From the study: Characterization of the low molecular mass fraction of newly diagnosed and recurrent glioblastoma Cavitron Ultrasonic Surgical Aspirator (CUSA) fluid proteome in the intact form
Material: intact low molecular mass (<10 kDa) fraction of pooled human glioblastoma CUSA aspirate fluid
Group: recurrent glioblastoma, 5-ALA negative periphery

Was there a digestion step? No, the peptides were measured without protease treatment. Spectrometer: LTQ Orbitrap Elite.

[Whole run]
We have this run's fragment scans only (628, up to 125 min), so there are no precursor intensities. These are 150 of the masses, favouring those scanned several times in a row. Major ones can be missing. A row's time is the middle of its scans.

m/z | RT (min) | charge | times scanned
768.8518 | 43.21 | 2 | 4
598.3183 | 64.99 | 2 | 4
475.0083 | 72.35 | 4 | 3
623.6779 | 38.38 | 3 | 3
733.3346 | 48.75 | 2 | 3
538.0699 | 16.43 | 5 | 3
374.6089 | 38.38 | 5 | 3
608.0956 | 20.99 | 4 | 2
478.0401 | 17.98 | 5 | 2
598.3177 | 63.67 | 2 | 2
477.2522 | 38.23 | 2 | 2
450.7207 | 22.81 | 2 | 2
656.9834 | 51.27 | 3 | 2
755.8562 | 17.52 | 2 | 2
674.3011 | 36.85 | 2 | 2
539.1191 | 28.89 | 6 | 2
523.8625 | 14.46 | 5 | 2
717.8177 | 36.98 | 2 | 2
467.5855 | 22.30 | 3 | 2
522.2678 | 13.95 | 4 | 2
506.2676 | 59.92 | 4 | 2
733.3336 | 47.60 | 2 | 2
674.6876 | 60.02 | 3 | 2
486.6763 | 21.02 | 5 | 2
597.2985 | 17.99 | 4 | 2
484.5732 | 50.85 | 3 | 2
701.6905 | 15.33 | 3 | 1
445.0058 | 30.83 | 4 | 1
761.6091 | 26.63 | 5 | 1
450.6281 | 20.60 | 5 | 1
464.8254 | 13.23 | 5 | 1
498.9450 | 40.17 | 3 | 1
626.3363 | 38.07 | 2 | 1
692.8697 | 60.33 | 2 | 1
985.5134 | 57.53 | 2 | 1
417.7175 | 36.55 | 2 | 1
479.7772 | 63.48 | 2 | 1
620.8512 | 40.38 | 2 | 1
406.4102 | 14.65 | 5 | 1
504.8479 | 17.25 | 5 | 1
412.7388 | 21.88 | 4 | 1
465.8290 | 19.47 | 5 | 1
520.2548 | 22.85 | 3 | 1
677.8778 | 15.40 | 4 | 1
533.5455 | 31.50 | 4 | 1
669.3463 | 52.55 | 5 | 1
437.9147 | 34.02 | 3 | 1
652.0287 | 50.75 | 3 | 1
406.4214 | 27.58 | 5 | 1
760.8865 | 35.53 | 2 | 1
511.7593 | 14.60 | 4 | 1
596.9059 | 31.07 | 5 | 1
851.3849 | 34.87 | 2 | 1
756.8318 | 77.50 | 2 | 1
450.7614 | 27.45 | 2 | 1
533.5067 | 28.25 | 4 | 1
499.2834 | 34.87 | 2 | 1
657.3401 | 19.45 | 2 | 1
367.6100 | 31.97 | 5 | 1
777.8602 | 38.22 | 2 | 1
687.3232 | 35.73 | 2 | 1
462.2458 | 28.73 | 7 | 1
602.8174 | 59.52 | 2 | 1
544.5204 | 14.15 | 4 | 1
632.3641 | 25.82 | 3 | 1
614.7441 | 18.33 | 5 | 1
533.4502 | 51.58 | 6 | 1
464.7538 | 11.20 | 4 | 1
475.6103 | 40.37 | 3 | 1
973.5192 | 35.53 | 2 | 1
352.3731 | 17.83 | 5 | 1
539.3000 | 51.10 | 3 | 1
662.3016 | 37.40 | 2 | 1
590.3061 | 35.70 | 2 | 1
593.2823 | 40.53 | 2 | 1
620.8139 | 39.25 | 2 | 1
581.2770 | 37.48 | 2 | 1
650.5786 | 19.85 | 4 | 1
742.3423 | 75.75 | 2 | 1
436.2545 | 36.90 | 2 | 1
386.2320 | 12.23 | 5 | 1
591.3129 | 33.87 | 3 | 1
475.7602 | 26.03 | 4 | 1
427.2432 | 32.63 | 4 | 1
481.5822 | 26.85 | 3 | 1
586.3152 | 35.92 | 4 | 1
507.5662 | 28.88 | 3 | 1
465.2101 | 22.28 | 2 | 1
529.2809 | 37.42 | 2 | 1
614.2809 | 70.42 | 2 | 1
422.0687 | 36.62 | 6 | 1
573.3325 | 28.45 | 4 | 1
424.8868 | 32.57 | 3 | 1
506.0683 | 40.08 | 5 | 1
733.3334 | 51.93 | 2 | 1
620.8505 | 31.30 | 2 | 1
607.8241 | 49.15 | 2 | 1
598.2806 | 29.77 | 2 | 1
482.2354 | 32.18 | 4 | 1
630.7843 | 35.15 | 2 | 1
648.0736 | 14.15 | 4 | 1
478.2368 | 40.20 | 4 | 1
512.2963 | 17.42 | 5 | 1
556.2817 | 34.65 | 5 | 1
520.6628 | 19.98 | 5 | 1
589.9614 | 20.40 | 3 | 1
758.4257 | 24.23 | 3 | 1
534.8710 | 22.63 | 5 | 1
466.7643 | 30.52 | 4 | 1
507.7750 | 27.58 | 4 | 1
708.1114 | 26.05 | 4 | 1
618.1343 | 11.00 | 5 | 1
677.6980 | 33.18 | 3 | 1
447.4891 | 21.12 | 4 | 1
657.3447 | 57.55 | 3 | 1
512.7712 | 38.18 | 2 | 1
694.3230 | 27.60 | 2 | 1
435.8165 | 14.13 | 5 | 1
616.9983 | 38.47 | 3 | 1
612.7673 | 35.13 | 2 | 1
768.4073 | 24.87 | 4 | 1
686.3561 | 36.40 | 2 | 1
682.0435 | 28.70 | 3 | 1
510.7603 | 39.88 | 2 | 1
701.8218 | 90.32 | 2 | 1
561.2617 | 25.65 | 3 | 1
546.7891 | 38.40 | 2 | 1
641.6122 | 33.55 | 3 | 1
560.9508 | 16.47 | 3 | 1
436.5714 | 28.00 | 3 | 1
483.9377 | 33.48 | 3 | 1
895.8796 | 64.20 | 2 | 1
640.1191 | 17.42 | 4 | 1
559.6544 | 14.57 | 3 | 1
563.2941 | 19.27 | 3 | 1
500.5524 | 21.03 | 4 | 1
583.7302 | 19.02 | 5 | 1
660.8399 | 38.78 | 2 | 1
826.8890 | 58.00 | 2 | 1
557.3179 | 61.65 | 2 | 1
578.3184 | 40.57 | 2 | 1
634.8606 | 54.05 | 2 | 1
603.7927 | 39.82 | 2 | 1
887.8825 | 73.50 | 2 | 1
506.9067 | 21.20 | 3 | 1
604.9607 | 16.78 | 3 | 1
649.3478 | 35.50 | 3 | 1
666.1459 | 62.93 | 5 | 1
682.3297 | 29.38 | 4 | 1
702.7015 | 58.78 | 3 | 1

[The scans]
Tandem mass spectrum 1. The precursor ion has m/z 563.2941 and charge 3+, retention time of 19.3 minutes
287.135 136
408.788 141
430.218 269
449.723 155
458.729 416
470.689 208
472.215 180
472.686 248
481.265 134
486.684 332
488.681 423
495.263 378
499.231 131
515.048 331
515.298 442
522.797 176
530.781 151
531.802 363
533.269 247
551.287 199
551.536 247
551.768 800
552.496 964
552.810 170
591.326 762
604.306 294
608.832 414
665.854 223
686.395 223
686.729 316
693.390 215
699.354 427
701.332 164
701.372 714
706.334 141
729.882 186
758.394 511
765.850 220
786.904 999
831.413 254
Matched peaks: 287.135 = y4, 472.215 = y7, 495.263 = b13^2, 530.781 = b14^2, 608.832 = b15^2, 665.854 = b17^2, 699.354 = y9, 701.372 = b18^2, 729.882 = b19^2, 758.394 = b20^2, 786.904 = b21^2
Match: KGPGPGGPGGAGVARGGAGGGP - 90%

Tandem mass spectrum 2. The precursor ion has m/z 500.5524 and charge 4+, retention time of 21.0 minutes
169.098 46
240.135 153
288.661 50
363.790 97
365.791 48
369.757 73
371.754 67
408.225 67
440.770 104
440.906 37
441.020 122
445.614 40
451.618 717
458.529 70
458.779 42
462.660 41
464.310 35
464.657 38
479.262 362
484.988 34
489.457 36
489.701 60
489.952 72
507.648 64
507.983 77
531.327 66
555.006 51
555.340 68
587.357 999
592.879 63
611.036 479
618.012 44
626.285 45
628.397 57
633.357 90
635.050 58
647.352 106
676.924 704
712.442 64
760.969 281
Matched peaks: 169.098 = b2, 240.135 = b3, 408.225 = b5, 440.770 = y17^4, 441.020 = y17^4 M+1, 451.618 = y12^3, 458.529 = y18^4, 458.779 = y18^4 M+1, 464.310 = y8^2, 479.262 = b6, 507.648 = y14^3, 507.983 = y14^3 M+1, 531.327 = y15^3, 555.006 = y16^3, 555.340 = y16^3 M+1, 587.357 = y17^3, 592.879 = y10^2, 611.036 = y18^3, 628.397 = y11^2, 647.352 = b8, 676.924 = y12^2, 712.442 = y13^2, 760.969 = y14^2
Match: PAAPAAPAPAEKTPVKKKAR - 99%

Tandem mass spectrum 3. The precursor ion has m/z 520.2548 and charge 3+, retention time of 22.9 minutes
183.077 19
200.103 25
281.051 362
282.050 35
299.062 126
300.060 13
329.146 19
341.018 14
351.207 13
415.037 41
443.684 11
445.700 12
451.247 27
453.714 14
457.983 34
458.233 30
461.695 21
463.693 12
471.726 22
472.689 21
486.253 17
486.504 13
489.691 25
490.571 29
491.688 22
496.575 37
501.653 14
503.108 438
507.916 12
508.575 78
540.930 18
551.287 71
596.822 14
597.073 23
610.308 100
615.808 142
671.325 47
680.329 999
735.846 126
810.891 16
Matched peaks: 183.077 = b2-NH3, 200.103 = b2, 329.146 = b3, 351.207 = y5^2, 451.247 = y7^2, 496.575 = y12^3, 551.287 = y9^2, 615.808 = y10^2, 671.325 = y11-H2O^2, 680.329 = y11^2, 735.846 = y12-NH3^2
Match: AQEEAEAEERRLQ - 90%

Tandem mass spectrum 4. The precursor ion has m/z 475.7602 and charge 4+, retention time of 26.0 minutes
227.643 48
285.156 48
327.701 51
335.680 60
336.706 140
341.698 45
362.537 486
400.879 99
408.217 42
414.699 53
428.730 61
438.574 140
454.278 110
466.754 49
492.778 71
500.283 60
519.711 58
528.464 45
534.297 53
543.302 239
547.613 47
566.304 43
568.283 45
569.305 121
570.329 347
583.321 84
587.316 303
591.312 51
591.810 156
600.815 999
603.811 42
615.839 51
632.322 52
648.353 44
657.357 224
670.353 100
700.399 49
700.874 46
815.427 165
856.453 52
Matched peaks: 227.643 = y4^2, 285.156 = b5-H2O^2, 335.680 = y6^2, 341.698 = b6-H2O^2, 362.537 = y10^3, 400.879 = y11^3, 408.217 = b7^2, 428.730 = y8^2, 438.574 = y12^3, 454.278 = y4, 492.778 = y9^2, 500.283 = b4, 534.297 = y10-H2O^2, 543.302 = y10^2, 547.613 = b15^3, 566.304 = b10^2, 569.305 = b5-H2O, 583.321 = y5, 587.316 = b5, 591.810 = y11-H2O^2, 600.815 = y11^2, 615.839 = b11^2, 648.353 = y12-H2O^2, 657.357 = y12^2, 670.353 = y6, 700.399 = b6, 700.874 = y13^2, 815.427 = b7, 856.453 = y8
Match: IRETSLDTKSVSEGHLK - 99%

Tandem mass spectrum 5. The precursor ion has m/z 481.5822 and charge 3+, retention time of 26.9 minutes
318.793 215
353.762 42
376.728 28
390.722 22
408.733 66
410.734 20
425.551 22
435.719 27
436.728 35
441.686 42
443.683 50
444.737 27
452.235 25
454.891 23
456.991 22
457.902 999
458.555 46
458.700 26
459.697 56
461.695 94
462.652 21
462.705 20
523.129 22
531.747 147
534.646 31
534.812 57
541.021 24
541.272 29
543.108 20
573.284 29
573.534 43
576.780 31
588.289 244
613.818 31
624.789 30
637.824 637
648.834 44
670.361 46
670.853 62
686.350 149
Matched peaks: 425.551 = y11^3, 457.902 = y12^3, 531.747 = y9^2, 588.289 = y10^2, 637.824 = y11^2, 648.834 = b12^2, 686.350 = y12^2
Match: APVISAEKAYHEQ - 90%

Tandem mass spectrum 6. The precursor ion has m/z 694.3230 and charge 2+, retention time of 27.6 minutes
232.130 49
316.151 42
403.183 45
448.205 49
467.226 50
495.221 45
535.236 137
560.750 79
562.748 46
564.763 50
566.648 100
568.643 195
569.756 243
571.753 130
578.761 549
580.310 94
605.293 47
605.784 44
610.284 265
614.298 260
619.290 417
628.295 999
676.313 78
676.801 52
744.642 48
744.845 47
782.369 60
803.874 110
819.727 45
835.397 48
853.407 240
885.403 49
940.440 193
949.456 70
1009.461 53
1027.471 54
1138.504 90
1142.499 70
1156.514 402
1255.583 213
Matched peaks: 232.130 = y2, 316.151 = int(LDS), 403.183 = int(SSEV), 448.205 = y4, 467.226 = b4, 495.221 = int(HELD), 535.236 = y5, 569.756 = b11-H2O^2, 578.761 = b11^2, 580.310 = b5, 619.290 = b12-H2O^2, 628.295 = b12^2, 782.369 = b7, 835.397 = b8-H2O, 853.407 = b8, 940.440 = b9, 1009.461 = b10-H2O, 1027.471 = b10, 1138.504 = b11-H2O, 1156.514 = b11, 1255.583 = b12
Match: ISHELDSASSEVN - 99%

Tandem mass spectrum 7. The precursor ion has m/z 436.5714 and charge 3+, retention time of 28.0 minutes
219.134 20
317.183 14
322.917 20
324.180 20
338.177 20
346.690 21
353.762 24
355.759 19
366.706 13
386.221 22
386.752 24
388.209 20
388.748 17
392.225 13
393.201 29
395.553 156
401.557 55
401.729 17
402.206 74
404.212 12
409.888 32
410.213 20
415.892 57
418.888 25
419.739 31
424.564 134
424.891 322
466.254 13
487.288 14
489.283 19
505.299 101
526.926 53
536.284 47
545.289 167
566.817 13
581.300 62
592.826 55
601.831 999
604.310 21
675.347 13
Matched peaks: 317.183 = y6^2, 338.177 = b7^2, 393.201 = b8-H2O^2, 402.206 = b8^2, 410.213 = y8^2, 487.288 = y5-H2O, 489.283 = b5, 505.299 = y5, 581.300 = b12^2, 604.310 = b6, 675.347 = b7
Match: GFKGVDAQGTLSK - 90%

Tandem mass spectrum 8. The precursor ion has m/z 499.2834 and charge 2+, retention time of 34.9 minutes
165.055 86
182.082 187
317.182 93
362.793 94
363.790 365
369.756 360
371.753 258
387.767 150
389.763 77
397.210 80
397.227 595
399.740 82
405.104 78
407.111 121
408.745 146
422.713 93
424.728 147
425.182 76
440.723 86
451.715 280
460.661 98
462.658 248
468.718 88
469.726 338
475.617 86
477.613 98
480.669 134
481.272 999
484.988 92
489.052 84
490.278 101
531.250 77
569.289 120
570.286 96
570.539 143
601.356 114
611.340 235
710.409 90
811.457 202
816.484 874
Matched peaks: 182.082 = y1, 317.182 = int(TSK), 397.210 = y3, 397.227 = y7-H2O^2, 399.740 = b8-H2O^2, 408.745 = b8^2, 490.278 = precursor-H2O^2, 601.356 = b6, 611.340 = y5, 710.409 = y6, 811.457 = y7, 816.484 = b8
Match: VSTVLTSKY - 98%

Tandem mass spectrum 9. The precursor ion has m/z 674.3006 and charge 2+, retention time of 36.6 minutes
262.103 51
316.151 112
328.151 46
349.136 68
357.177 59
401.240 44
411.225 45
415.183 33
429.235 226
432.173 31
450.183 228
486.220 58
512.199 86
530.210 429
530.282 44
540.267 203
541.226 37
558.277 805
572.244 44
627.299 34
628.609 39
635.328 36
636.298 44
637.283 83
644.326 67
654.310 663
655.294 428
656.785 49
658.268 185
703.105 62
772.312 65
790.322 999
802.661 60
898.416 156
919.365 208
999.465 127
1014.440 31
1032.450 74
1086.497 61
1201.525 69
Matched peaks: 262.103 = y2, 316.151 = b3, 328.151 = int(PET), 349.136 = y3, 357.177 = int(IEN), 401.240 = a4, 411.225 = b4-H2O, 415.183 = int(PETS), 429.235 = b4, 432.173 = y4-H2O, 450.183 = y4, 486.220 = int(EIEN), 530.210 = int(PETSD), 530.282 = a5, 540.267 = b5-H2O, 558.277 = b5, 654.310 = b6-H2O, 655.294 = b6-NH3, 658.268 = y6-H2O, 772.312 = y7-H2O, 790.322 = y7, 898.416 = b8, 919.365 = y8, 999.465 = b9, 1014.440 = y9-H2O, 1032.450 = y9, 1086.497 = b10, 1201.525 = b11
Match: SVEIENPETSDQ - 99%

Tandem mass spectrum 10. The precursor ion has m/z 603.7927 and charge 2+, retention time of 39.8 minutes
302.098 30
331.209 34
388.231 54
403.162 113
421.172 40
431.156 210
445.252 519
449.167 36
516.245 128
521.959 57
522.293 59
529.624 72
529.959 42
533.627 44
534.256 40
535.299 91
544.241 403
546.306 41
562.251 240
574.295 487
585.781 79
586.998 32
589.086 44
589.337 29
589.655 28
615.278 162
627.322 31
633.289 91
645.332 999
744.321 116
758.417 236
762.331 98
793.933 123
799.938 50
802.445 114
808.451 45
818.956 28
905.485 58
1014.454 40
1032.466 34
Matched peaks: 302.098 = b3, 331.209 = y3, 388.231 = y4, 421.172 = a4, 431.156 = b4-H2O, 445.252 = y5, 449.167 = b4, 534.256 = a5, 544.241 = b5-H2O, 562.251 = b5, 574.295 = y6, 615.278 = b6-H2O, 627.322 = y7-H2O, 633.289 = b6, 645.332 = y7, 744.321 = b7-H2O, 758.417 = y8, 762.331 = b7, 905.485 = y9, 1014.454 = b11-H2O, 1032.466 = b11
Match: EGDFLAEGGGVR - 99%

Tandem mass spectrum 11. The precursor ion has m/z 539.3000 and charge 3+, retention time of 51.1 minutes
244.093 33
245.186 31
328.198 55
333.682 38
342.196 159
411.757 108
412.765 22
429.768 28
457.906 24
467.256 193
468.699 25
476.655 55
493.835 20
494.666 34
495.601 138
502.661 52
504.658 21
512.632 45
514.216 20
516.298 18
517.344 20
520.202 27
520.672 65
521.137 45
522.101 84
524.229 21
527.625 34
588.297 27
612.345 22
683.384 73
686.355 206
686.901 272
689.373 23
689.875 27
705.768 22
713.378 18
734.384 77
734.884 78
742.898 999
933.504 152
Matched peaks: 244.093 = b2, 245.186 = y2, 333.682 = b6-NH3^2, 342.196 = b6^2, 467.256 = y8^2, 588.297 = b10^2, 612.345 = b5, 683.384 = b6, 686.355 = b12^2, 686.901 = y12^2, 734.384 = b13-NH3^2, 734.884 = b13-NH3^2 M+1, 742.898 = b13^2, 933.504 = y8
Match: NELRVAPEEHPVLL - 90%

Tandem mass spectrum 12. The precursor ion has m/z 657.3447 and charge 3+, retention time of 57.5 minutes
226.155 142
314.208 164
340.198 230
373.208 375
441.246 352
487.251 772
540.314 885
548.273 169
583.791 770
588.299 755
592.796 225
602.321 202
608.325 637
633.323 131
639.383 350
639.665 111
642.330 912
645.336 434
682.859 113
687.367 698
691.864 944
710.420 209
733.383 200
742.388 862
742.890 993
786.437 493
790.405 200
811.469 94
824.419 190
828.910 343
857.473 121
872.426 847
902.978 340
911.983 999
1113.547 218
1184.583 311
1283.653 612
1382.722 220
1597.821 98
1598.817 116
Matched peaks: 226.155 = int(PK), 314.208 = b3, 340.198 = int(NPK), 373.208 = y3, 441.246 = int(TNPK), 487.251 = y4, 588.299 = y5, 687.367 = y6, 786.437 = y7, 824.419 = b7, 828.910 = y15^2, 857.473 = y8, 872.426 = y16^2, 902.978 = b17-H2O^2, 911.983 = b17^2, 1113.547 = b10, 1184.583 = b11, 1283.653 = b12, 1382.722 = b13, 1597.821 = b15, 1598.817 = b15 M+1
Match: LLSPYSYSTTAVVTNPKE - 99%

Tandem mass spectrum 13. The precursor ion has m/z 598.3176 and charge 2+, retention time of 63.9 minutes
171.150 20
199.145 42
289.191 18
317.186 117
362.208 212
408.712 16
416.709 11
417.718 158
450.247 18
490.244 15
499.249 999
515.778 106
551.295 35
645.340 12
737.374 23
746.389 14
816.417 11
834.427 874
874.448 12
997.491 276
Matched peaks: 171.150 = a2, 199.145 = b2, 362.208 = b3, 408.712 = y6-H2O^2, 417.718 = y6^2, 450.247 = y3, 490.244 = y7-H2O^2, 499.249 = y7^2, 515.778 = b8^2, 551.295 = y4, 645.340 = b5, 737.374 = y5, 746.389 = b6, 816.417 = y6-H2O, 834.427 = y6, 874.448 = b7, 997.491 = y7
Match: VVYPWTQRF - 99%

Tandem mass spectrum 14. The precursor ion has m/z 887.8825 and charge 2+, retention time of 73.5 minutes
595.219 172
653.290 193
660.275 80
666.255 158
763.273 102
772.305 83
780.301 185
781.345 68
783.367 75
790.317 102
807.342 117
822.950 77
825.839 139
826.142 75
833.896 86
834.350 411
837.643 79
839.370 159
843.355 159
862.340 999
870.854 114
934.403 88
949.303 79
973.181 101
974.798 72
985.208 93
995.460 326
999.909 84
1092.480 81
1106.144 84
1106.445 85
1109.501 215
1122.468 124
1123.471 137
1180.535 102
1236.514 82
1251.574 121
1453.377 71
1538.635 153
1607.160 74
Matched peaks: 595.219 = b5, 653.290 = y6, 666.255 = b6, 763.273 = b7-NH3, 780.301 = b7, 839.370 = y7, 862.340 = b8-NH3, 995.460 = y9, 1092.480 = y10-NH3, 1109.501 = y10, 1122.468 = b10, 1123.471 = b10 M+1, 1180.535 = y11, 1236.514 = b11, 1251.574 = y12, 1538.635 = b14
Match: YDMNAANVGWNNSTFA - 99%

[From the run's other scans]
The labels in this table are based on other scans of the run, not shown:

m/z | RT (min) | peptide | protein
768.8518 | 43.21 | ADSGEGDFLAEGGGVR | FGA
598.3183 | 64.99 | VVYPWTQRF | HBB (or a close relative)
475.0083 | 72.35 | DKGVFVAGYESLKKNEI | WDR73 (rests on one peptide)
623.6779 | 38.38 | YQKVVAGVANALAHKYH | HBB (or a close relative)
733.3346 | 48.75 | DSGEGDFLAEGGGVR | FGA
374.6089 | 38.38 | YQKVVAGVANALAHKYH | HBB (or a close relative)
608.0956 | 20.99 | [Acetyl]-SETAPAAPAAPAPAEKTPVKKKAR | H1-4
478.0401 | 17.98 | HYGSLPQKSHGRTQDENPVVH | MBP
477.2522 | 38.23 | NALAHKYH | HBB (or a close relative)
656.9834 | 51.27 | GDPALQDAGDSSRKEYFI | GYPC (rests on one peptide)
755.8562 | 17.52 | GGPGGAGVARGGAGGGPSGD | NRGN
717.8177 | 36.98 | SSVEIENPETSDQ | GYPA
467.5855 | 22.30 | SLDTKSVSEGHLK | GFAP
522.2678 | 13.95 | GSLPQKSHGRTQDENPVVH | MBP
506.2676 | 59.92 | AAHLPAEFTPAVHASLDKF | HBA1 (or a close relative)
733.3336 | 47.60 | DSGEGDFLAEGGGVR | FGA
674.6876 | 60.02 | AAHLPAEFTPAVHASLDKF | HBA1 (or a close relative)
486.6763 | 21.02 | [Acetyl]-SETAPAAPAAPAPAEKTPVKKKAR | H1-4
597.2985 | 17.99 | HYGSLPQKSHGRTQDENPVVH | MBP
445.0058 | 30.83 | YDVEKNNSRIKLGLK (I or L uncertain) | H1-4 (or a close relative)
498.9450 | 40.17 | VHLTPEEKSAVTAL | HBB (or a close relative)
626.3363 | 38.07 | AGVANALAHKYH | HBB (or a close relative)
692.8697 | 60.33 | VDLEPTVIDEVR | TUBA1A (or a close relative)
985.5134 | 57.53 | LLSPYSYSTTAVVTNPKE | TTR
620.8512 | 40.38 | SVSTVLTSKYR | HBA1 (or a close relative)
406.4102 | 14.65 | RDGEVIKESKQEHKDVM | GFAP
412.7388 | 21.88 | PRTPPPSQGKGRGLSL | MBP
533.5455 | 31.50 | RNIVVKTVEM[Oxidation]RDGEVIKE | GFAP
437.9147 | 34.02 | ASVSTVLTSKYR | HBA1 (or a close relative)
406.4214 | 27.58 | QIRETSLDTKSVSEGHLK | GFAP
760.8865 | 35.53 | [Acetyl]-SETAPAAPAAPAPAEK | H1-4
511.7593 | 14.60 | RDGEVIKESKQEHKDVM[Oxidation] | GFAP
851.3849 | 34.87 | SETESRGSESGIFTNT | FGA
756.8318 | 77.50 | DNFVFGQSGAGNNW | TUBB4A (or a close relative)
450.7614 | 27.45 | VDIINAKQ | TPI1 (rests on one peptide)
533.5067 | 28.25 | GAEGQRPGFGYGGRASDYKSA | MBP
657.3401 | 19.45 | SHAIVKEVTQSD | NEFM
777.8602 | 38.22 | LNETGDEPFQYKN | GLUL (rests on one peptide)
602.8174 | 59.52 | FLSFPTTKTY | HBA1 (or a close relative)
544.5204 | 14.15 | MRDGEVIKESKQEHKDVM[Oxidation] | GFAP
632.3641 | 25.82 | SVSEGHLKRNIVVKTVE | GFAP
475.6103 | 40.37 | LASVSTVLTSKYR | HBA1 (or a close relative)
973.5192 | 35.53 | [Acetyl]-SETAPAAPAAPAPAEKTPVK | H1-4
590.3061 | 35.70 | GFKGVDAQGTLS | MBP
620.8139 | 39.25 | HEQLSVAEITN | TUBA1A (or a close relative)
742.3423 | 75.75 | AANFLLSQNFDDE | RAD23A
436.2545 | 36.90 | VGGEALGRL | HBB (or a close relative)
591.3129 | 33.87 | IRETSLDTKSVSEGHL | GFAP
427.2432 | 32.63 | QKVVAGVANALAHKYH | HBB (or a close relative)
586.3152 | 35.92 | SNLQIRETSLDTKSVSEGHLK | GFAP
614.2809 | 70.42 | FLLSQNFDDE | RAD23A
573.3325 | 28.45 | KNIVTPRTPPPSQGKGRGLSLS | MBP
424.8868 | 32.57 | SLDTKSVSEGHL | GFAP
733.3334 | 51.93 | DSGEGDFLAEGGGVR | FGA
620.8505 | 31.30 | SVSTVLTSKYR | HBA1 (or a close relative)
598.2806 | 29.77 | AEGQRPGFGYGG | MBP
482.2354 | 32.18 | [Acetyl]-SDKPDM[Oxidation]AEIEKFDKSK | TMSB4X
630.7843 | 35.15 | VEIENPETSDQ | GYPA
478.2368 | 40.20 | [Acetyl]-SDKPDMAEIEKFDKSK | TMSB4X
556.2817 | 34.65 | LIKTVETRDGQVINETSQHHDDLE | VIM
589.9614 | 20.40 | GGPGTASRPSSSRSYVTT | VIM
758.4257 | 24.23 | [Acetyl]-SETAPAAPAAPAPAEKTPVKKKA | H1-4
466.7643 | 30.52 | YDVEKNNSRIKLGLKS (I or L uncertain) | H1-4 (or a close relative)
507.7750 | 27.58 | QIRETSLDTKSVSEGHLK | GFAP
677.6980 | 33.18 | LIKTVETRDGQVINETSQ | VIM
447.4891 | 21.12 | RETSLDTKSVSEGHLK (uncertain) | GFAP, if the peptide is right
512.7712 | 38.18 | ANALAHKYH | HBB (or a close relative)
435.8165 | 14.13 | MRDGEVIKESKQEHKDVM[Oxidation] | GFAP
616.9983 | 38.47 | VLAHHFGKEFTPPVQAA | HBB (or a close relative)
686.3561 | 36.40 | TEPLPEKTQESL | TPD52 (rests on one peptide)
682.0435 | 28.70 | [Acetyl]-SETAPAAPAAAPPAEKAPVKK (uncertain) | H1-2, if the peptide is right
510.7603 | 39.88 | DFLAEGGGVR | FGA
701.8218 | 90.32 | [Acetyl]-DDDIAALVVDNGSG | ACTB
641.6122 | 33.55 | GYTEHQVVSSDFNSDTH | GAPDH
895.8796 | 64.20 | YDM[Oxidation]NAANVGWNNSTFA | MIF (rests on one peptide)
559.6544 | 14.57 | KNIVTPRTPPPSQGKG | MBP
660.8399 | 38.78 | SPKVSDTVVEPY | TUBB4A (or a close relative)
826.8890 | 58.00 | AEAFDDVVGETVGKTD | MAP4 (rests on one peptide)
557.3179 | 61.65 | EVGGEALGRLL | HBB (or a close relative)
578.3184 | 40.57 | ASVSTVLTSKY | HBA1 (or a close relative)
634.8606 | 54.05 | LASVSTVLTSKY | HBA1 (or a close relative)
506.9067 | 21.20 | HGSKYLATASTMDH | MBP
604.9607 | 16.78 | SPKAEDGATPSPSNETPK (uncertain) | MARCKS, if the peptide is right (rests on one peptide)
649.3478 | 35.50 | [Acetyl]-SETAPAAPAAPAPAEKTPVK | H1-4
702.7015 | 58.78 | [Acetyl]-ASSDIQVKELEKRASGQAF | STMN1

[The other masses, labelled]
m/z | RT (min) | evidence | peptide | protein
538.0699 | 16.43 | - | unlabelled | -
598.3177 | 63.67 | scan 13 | VVYPWTQRF | HBB (or a close relative)
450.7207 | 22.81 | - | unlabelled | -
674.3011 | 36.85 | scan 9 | SVEIENPETSDQ | GYPA
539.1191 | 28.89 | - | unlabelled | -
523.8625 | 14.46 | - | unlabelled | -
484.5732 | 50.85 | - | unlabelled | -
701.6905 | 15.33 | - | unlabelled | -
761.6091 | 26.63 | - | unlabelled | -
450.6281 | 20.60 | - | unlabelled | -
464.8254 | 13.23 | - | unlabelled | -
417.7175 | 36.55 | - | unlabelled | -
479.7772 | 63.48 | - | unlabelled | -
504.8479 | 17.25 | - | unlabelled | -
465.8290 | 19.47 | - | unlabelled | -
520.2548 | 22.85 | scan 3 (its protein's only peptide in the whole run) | AQEEAEAEERRLQ | VGF (rests on one peptide)
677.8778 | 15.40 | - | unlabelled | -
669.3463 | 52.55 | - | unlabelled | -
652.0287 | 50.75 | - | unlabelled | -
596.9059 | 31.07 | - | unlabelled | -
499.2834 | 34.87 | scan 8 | VSTVLTSKY | HBA1 (or a close relative)
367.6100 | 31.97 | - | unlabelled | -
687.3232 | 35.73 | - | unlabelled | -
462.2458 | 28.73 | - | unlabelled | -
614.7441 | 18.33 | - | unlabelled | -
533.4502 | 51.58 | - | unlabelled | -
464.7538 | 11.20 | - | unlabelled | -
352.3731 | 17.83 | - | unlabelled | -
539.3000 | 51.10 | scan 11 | NELRVAPEEHPVLL | ACTB (or a close relative)
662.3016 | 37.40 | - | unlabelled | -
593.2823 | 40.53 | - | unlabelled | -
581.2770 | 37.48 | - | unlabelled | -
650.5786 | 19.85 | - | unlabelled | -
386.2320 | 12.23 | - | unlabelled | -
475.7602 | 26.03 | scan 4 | IRETSLDTKSVSEGHLK | GFAP
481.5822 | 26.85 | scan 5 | APVISAEKAYHEQ | TUBA1A (or a close relative)
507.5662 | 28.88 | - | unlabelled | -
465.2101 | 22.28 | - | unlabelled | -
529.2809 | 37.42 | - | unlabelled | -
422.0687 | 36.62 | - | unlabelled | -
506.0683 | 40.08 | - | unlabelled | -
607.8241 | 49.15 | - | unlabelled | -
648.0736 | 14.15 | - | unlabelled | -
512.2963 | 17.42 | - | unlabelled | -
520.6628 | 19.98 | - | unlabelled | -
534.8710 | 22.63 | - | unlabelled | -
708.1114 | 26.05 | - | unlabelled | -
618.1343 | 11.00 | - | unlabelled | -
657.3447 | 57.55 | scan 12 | LLSPYSYSTTAVVTNPKE | TTR
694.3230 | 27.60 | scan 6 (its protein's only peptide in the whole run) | ISHELDSASSEVN | SPP1 (rests on one peptide)
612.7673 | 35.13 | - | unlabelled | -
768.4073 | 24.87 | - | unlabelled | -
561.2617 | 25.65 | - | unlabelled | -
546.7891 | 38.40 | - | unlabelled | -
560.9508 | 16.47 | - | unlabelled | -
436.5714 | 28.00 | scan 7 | GFKGVDAQGTLSK | MBP
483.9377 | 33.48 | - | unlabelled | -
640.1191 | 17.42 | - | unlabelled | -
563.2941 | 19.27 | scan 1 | KGPGPGGPGGAGVARGGAGGGP | NRGN
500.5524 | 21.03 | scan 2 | PAAPAAPAPAEKTPVKKKAR | H1-4
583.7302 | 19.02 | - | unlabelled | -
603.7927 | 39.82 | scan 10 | EGDFLAEGGGVR | FGA
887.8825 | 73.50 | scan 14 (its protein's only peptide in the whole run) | YDMNAANVGWNNSTFA | MIF (rests on one peptide)
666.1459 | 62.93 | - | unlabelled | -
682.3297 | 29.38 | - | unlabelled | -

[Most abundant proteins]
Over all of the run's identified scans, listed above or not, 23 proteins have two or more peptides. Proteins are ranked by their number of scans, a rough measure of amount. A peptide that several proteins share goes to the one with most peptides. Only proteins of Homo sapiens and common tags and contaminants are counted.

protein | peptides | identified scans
Hemoglobin subunit beta (HBB, P68871) | 17 | 205
Myelin basic protein (MBP, P02686) | 69 | 94
Histone H1.4 (H1-4, P10412) | 25 | 32
Glial fibrillary acidic protein (GFAP, P14136) | 14 | 24
Hemoglobin subunit alpha (HBA1, P69905) | 13 | 21
Fibrinogen alpha chain (FGA, P02671) | 12 | 21
Vimentin (VIM, P08670) | 7 | 8
Thymosin beta-4 (TMSB4X, P62328) | 5 | 7
Actin, cytoplasmic 1 (ACTB, P60709) | 6 | 6
Tubulin alpha-1A chain (TUBA1A, Q71U36) (or a close relative) | 6 | 6
Tubulin beta-4A chain (TUBB4A, P04350) (or a close relative) | 4 | 5
Glycophorin-A (GYPA, P02724) | 3 | 5
Neurogranin (NRGN, Q92686) | 3 | 4
Dihydropyrimidinase-related protein 2 (DPYSL2, Q16555) | 2 | 4
Transthyretin (TTR, P02766) | 2 | 4
Non-histone chromosomal protein HMG-17 (HMGN2, P05204) | 2 | 3
Glyceraldehyde-3-phosphate dehydrogenase (GAPDH, P04406) | 2 | 2
UV excision repair protein RAD23 homolog A (RAD23A, P54725) | 2 | 2
Apolipoprotein C-III (APOC3, P02656) | 2 | 2
Neurofilament medium polypeptide (NEFM, P07197) | 2 | 2
Histone H1.2 (H1-2, P16403) | 2 | 2
Stathmin (STMN1, P16949) | 2 | 2
Hemoglobin subunit alpha (HBA, P01966, Bos taurus), a common contaminant | 2 | 2